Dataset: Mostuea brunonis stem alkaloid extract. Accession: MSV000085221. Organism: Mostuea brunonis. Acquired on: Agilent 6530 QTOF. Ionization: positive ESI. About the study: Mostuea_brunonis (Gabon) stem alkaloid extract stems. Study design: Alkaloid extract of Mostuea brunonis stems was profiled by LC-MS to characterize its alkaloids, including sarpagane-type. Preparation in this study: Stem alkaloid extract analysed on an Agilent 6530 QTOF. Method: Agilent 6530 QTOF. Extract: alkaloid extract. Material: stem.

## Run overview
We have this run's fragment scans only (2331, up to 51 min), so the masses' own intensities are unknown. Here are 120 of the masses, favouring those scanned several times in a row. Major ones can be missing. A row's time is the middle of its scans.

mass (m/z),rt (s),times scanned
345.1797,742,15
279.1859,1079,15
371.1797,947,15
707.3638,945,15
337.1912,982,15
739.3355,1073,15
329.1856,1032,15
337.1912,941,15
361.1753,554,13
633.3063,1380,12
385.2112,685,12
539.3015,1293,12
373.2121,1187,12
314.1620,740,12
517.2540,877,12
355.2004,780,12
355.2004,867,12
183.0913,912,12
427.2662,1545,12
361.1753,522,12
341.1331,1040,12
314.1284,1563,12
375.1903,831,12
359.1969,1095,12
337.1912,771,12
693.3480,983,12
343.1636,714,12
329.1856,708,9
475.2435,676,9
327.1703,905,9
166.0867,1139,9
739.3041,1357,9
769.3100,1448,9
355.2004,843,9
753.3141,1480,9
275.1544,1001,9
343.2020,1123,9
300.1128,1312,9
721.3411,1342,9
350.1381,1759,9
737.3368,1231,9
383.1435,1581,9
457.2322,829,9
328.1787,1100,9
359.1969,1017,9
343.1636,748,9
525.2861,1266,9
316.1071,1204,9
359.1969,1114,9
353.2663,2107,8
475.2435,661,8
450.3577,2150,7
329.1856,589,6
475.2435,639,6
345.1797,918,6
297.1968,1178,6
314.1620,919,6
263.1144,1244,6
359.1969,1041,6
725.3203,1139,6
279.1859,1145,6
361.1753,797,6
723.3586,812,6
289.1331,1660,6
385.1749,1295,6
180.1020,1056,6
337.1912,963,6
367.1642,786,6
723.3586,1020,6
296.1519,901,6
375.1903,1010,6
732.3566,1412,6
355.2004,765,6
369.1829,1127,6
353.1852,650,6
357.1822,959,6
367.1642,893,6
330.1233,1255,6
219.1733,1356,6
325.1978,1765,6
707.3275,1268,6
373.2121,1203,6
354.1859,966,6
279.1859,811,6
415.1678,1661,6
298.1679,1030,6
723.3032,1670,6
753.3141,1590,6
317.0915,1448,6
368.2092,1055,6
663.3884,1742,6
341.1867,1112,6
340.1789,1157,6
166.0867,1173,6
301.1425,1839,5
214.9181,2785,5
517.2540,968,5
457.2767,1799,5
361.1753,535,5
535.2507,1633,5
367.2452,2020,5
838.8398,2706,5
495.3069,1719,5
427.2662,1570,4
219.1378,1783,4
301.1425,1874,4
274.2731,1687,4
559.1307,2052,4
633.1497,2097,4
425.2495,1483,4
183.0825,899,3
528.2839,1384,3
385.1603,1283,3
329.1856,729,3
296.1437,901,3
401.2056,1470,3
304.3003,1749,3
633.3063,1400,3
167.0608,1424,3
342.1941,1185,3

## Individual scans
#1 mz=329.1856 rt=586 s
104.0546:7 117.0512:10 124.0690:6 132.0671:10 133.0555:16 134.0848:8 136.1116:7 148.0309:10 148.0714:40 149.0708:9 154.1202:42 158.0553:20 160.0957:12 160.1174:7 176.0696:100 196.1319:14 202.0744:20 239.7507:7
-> Likely formula C19H24N2O3 ([M+H]+, ion C19H25N2O3+).

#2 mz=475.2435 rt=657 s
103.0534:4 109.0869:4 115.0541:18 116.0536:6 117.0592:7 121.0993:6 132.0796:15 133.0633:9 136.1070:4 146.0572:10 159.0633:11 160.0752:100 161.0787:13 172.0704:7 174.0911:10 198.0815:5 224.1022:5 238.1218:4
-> Likely formula C25H34N2O7 ([M+H]+, ion C25H35N2O7+). (p = 0.83).
Annotated peaks:
174.0911 = C11H12NO+
160.0752 = C10H10NO+
132.0796 = C9H10N+
115.0541 = C9H7+
103.0534 = C8H7+

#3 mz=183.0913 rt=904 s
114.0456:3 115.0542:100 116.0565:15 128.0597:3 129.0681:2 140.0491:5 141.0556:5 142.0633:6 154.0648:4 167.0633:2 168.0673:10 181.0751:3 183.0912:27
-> Best structure, with high confidence: Harman, Cc1nccc2c1[nH]c1ccccc12 (C12H10N2, [M+H]+). (p = 0.92).
Annotated peaks:
183.0912 = C12H11N2+ precursor
168.0673 = C11H8N2+•
140.0491 = C10H6N+ (loss of C2H5N)
115.0542 = C9H7+ (loss of C3H4N2)
Chance of each structure for C12H10N2 [M+H]+:
Harman, Cc1nccc2c1[nH]c1ccccc12 (0.92)
not listed (0.08)

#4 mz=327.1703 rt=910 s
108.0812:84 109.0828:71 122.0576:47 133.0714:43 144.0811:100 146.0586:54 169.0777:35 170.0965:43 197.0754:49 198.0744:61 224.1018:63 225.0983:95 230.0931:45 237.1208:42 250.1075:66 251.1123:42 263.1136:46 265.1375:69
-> Likely formula C19H22N2O3 ([M+H]+, ion C19H23N2O3+). Some main peaks are unassigned, so the spectrum may be mixed.

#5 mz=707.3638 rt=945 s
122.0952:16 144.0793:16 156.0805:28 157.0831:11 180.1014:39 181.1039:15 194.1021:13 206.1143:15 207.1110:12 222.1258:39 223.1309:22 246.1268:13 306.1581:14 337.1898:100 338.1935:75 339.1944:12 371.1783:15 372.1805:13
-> Theionbrunonine A, C42H50N4O4S, [M+H]+, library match (level 2). SMILES c12ccccc1[nH]c1c2CC2C(C(=O)OC)C(CC1SC1CC3C(=CC)CN(C)C(Cc4c1[nH]c1ccccc41)C3C(=O)OC)C(=CC)CN2C.
Annotated peaks:
372.1805 = C16H28N4O4S+•
306.1581 = C19H20N3O+
223.1309 = C11H17N3O2+•
222.1258 = C8H20N3O2S+
180.1014 = C10H14NO2+
156.0805 = C11H10N+
144.0793 = C10H10N+
122.0952 = C8H12N+

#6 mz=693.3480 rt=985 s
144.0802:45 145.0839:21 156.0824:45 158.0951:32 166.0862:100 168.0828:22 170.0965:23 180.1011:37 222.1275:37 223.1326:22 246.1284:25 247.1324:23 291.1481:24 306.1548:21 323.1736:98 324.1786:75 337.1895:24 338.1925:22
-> Level 2: C41H48N4O4S | [M+H]+ | CC=C1CNC2Cc3c([nH]c4ccccc34)C(SC3CC4C(=CC)CN(C)C(Cc5c3[nH]c3ccccc53)C4C(=O)OC)CC1C2C(=O)OC.
Annotated peaks:
338.1925 = C22H28NS+
324.1786 = C15H24N4O4+•
247.1324 = C15H19O3+
223.1326 = C13H19O3+
222.1275 = C16H16N+
180.1011 = C10H14NO2+
170.0965 = C12H12N+
168.0828 = C9H14NS+
166.0862 = C9H12NO2+
158.0951 = C11H12N+
144.0802 = C10H10N+

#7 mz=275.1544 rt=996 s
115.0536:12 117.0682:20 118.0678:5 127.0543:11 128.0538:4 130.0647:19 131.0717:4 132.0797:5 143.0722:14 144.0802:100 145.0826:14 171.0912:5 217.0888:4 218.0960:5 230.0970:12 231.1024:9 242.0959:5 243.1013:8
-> Likely formula C19H18N2 ([M+H]+, ion C19H19N2+). (p = 0.99).
Annotated peaks:
218.0960 = C16H12N+ (loss of C3H7N)
171.0912 = C11H11N2+
144.0802 = C10H10N+
143.0722 = C10H9N+•
132.0797 = C9H10N+
130.0647 = C9H8N+
127.0543 = C10H7+
115.0536 = C9H7+
Chance of each structure for C19H18N2 [M+H]+:
Descarbomethoxydihydrogambirtannine, C1=CC2=C(C=C3c4[nH]c5ccccc5c4CCN3C2)CC1 (0.36)
not listed (0.64)

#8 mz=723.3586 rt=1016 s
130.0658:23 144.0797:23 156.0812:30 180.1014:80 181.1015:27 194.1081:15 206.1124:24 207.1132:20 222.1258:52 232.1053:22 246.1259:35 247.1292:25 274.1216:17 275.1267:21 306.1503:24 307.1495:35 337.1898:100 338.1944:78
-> Tentative: theionbrunonine C (C42H50N4O5S, [M+H]+), CC=C1CN(C)C2Cc3c([nH]c4ccccc34)C(SC3CC4C(=CC)C[N+](C)([O-])C(Cc5c3[nH]c3ccccc53)C4C(=O)OC)CC1C2C(=O)OC, or a close isomer.
Annotated peaks:
338.1944 = C18H28NO5+
307.1495 = C21H23S+
306.1503 = C17H24NO2S+
275.1267 = C16H19O4+
222.1258 = C8H20N3O2S+
206.1124 = C7H16N3O4+
180.1014 = C10H14NO2+
156.0812 = C11H10N+
144.0797 = C10H10N+

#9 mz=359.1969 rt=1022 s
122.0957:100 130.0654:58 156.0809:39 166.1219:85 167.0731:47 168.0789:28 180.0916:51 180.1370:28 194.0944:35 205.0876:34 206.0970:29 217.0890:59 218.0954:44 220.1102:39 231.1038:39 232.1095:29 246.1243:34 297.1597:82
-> Likely formula C20H26N2O4 ([M+H]+, ion C20H27N2O4+). (p = 0.95).
Annotated peaks:
297.1597 = C18H21N2O2+ (loss of C2H6O2)
246.1243 = C15H18O3+•
232.1095 = C14H16O3+•
231.1038 = C17H13N+•
180.1370 = C11H18NO+
167.0731 = C12H9N+•
166.1219 = C10H16NO+
156.0809 = C11H10N+
130.0654 = C9H8N+
122.0957 = C8H12N+

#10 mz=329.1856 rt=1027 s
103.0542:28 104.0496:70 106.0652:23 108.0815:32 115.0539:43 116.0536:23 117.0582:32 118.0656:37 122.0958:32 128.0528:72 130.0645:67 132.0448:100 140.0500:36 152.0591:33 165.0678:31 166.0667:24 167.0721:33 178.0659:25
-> Likely formula C19H24N2O3 ([M+H]+, ion C19H25N2O3+). (p = 0.96).
Annotated peaks:
167.0721 = C12H9N+•
140.0500 = C10H6N+
132.0448 = C8H6NO+
130.0645 = C9H8N+
122.0958 = C8H12N+
118.0656 = C8H8N+
115.0539 = C9H7+
106.0652 = C7H8N+
104.0496 = C7H6N+
103.0542 = C8H7+
Chance of each structure for C19H24N2O3 [M+H]+:
CCC1NC2CC3(C(=O)N(OC)c4ccccc43)C3CC1C2CO3 (0.15)
not listed (0.85)

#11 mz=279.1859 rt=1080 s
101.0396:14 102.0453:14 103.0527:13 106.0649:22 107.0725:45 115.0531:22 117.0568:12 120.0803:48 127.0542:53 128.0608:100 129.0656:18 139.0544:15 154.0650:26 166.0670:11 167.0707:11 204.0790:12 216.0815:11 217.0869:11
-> Likely formula C19H22N2 ([M+H]+, ion C19H23N2+). (p = 0.87).
Annotated peaks:
154.0650 = C11H8N+
139.0544 = C11H7+
128.0608 = C10H8+•
127.0542 = C10H7+
120.0803 = C8H10N+
117.0568 = C8H7N+•
115.0531 = C9H7+
107.0725 = C7H9N+•
106.0649 = C7H8N+
102.0453 = C8H6+•

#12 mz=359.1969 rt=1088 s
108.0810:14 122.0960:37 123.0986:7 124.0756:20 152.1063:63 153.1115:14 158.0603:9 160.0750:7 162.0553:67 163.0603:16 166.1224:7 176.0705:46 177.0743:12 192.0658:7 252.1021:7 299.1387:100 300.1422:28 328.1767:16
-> Likely formula C20H26N2O4 ([M+H]+, ion C20H27N2O4+). (p = 0.98). Class: Gelsemium alkaloids.
Annotated peaks:
328.1767 = C19H24N2O3+•
299.1387 = C17H19N2O3+ (loss of C3H8O)
176.0705 = C10H10NO2+
166.1224 = C10H16NO+
162.0553 = C9H8NO2+
160.0750 = C10H10NO+
158.0603 = C10H8NO+
152.1063 = C9H14NO+
124.0756 = C7H10NO+
122.0960 = C8H12N+
108.0810 = C7H10N+
Chance of each structure for C20H26N2O4 [M+H]+:
Gelsemicine, CCC1NC2CC3(C(=O)N(OC)c4cc(OC)ccc43)C3CC1C2CO3 (0.31)
not listed (0.69)

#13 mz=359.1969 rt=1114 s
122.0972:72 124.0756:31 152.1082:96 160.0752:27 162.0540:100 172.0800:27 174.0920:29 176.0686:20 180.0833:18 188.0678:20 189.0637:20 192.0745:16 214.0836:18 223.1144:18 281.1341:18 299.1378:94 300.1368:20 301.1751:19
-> [M+H]+ of C20H26N2O4, probably Gelsemicine, CCC1NC2CC3(C(=O)N(OC)c4cc(OC)ccc43)C3CC1C2CO3.

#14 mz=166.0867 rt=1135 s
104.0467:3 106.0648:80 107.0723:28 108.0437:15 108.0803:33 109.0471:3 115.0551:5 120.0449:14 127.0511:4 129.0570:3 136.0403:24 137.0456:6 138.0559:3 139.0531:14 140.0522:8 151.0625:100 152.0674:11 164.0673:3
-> Likely formula C9H11NO2 ([M+H]+, ion C9H12NO2+). (p = 0.96).
Annotated peaks:
151.0625 = C8H9NO2+•
120.0449 = C7H6NO+ (loss of C2H6O)
108.0803 = C7H10N+ (loss of C2H2O2)
108.0437 = C6H6NO+ (loss of C3H6O)
107.0723 = C7H9N+•
106.0648 = C7H8N+ (loss of C2H4O2)
Chance of each structure for C9H11NO2 [M+H]+:
4-(Dimethylamino)benzoic acid, CN(C)c1ccc(C(=O)O)cc1 (0.10)
not listed (0.90)

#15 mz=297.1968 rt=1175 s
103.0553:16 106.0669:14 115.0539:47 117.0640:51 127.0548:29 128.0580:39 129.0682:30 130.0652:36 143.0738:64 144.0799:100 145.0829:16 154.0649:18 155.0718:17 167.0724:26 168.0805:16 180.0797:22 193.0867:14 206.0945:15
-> Likely formula C19H24N2O ([M+H]+, ion C19H25N2O+).

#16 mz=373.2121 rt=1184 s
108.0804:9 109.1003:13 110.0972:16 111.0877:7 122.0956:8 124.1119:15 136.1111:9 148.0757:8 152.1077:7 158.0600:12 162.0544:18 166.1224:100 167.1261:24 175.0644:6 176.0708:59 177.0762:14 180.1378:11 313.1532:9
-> Likely formula C21H28N2O4 ([M+H]+, ion C21H29N2O4+). (p = 0.96).
Annotated peaks:
313.1532 = C18H21N2O3+ (loss of C3H8O)
180.1378 = C11H18NO+
176.0708 = C10H10NO2+
166.1224 = C10H16NO+
162.0544 = C9H8NO2+
158.0600 = C10H8NO+
148.0757 = C9H10NO+
136.1111 = C9H14N+
124.1119 = C8H14N+
122.0956 = C8H12N+
109.1003 = C8H13+
108.0804 = C7H10N+
Chance of each structure for C21H28N2O4 [M+H]+:
CCC1CNC2CC3(C(=O)N(OC)c4cc(OC)ccc43)C3CC1C2CO3 (in silico) (0.11)
not listed (0.89)

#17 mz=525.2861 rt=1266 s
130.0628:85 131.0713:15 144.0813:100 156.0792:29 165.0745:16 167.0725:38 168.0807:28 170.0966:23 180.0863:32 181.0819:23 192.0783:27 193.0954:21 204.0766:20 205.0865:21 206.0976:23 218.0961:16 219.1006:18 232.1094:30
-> Likely formula C32H36N4O3 ([M+H]+, ion C32H37N4O3+). (p = 0.81).
Annotated peaks:
232.1094 = C14H16O3+•
219.1006 = C13H15O3+
218.0961 = C16H12N+
204.0766 = C10H10N3O2+
192.0783 = C11H12O3+•
170.0966 = C12H12N+
168.0807 = C12H10N+
167.0725 = C12H9N+•

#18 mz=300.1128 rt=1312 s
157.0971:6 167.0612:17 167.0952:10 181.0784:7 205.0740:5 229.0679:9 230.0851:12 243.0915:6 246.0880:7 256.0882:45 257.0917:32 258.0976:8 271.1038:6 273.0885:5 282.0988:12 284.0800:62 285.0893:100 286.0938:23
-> Likely formula C19H13N3O ([M+H]+, ion C19H14N3O+). (p = 0.83).
Annotated peaks:
285.0893 = C18H11N3O+•
284.0800 = C18H10N3O+ (loss of CH4)
243.0915 = C17H11N2+ (loss of C2H3NO)

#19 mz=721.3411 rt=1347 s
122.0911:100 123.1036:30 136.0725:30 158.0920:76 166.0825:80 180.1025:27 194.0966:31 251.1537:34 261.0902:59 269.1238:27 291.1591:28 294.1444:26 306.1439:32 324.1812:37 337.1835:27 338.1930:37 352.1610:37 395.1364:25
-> Ion C37H44F3N8O4+; neutral C37H43F3N8O4, RDBE 19; structure open.
Annotated peaks:
337.1835 = C14H24F3N4O2+
306.1439 = C15H20N3O4+
291.1591 = C18H19N4+
180.1025 = C7H15FNO3+
158.0920 = C6H12N3O2+
122.0911 = C3H12N3O2+

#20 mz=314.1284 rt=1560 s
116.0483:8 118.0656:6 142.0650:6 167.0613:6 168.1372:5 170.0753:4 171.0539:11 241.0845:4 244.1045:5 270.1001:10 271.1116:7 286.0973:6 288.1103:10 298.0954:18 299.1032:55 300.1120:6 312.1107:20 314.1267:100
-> Likely formula C20H15N3O ([M+H]+, ion C20H16N3O+). (p = 0.94).
Annotated peaks:
314.1267 = C20H16N3O+ precursor
300.1120 = C19H14N3O+ (loss of CH2)
299.1032 = C19H13N3O+•
298.0954 = C19H12N3O+ (loss of CH4)
286.0973 = C18H12N3O+ (loss of C2H4)
171.0539 = C10H7N2O+
142.0650 = C10H8N+
118.0656 = C8H8N+
116.0483 = C8H6N+
Chance of each structure for C20H15N3O [M+H]+:
Angustine, C=Cc1cncc2c(=O)n3c(cc12)-c1[nH]c2ccccc2c1CC3 (0.22)
O=c1c2cncc3c2c(c2n1CCc1c-2[nH]c2ccccc12)CC3 (in silico) (0.04)
not listed (0.74)

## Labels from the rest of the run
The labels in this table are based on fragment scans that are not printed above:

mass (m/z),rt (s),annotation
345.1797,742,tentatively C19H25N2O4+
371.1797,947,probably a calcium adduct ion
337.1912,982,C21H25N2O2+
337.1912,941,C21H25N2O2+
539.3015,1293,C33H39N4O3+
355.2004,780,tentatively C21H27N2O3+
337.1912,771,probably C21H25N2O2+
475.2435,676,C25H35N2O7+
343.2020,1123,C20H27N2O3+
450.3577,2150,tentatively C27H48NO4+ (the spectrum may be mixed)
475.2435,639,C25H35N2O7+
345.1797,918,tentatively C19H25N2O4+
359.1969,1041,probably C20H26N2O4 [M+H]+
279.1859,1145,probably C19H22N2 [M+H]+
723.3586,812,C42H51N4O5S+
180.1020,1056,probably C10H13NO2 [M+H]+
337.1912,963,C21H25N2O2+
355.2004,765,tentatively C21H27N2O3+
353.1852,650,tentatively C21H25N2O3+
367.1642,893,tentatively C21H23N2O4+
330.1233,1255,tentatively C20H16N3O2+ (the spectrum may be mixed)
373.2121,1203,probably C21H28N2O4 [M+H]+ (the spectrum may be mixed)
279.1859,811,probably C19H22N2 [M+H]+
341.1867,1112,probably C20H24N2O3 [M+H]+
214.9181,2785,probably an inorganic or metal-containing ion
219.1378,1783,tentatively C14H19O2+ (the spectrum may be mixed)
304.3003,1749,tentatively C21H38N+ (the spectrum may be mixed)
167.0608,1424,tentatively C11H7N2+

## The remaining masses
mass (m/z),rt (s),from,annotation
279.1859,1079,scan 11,probably C19H22N2 [M+H]+
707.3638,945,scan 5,"putatively Theionbrunonine A, C42H50N4O4S [M+H]+"
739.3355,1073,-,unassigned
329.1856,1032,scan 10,probably C19H24N2O3 [M+H]+
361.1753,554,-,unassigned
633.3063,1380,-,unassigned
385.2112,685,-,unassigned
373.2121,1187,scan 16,probably C21H28N2O4 [M+H]+
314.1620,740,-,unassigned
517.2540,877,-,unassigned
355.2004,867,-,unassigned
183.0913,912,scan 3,"Harman, C12H10N2 [M+H]+"
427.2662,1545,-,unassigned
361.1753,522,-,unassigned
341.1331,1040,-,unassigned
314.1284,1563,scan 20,probably C20H15N3O [M+H]+
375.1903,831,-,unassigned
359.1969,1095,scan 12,probably C20H26N2O4 [M+H]+
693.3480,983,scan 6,"putatively CC=C1CNC2Cc3c([nH]c4ccccc34)C(SC3CC4C(=CC)CN(C)C(Cc5c3[nH]c3ccccc53)C4C(=O)OC)CC1C2C(=O)OC, C41H48N4O4S [M+H]+"
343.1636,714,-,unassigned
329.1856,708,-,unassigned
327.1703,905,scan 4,probably C19H22N2O3 [M+H]+ (the spectrum may be mixed)
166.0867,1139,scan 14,probably C9H11NO2 [M+H]+
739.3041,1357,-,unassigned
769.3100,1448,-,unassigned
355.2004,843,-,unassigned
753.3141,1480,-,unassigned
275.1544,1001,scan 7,probably C19H18N2 [M+H]+
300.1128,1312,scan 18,probably C19H13N3O [M+H]+
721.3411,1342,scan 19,C37H44F3N8O4+
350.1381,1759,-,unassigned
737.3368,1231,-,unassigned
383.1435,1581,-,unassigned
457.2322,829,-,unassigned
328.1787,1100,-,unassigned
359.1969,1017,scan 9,probably C20H26N2O4 [M+H]+
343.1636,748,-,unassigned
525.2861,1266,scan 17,probably C32H36N4O3 [M+H]+
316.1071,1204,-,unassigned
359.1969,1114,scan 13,"likely Gelsemicine, C20H26N2O4 [M+H]+"
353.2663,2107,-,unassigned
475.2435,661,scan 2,probably C25H34N2O7 [M+H]+
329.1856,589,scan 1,probably C19H24N2O3 [M+H]+
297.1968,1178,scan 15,probably C19H24N2O [M+H]+
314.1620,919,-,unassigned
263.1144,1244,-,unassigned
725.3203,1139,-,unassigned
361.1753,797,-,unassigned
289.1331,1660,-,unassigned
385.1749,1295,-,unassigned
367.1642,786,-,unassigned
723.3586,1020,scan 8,"tentatively theionbrunonine C or an isomer, C42H50N4O5S [M+H]+"
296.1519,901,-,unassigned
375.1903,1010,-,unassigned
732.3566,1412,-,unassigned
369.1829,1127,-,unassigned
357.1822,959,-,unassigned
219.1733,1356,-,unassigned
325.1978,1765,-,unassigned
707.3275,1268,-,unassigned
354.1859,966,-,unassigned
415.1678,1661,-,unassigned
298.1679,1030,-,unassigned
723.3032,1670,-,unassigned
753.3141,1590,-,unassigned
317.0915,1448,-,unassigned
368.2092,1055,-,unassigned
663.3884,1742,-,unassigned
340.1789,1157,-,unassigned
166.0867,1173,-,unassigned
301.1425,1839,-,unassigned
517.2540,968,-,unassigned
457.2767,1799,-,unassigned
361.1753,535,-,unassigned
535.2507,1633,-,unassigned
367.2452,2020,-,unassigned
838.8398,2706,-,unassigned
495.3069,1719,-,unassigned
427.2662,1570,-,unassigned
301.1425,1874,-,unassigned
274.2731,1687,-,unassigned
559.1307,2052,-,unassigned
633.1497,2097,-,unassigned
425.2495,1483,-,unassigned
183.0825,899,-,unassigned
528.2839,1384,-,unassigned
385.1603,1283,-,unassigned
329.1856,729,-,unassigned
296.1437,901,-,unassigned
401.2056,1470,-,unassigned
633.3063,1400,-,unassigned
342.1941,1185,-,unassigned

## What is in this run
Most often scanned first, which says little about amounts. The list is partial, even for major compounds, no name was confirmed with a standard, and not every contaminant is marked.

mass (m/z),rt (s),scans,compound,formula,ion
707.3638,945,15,putatively Theionbrunonine A,C42H50N4O4S,[M+H]+
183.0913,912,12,Harman,C12H10N2,[M+H]+
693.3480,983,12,putatively CC=C1CNC2Cc3c([nH]c4ccccc34)C(SC3CC4C(=CC)CN(C)C(Cc5c3[nH]c3ccccc53)C4C(=O)OC)CC1C2C(=O)OC,C41H48N4O4S,[M+H]+
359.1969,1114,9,likely Gelsemicine,C20H26N2O4,[M+H]+
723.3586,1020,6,tentatively theionbrunonine C or an isomer,C42H50N4O5S,[M+H]+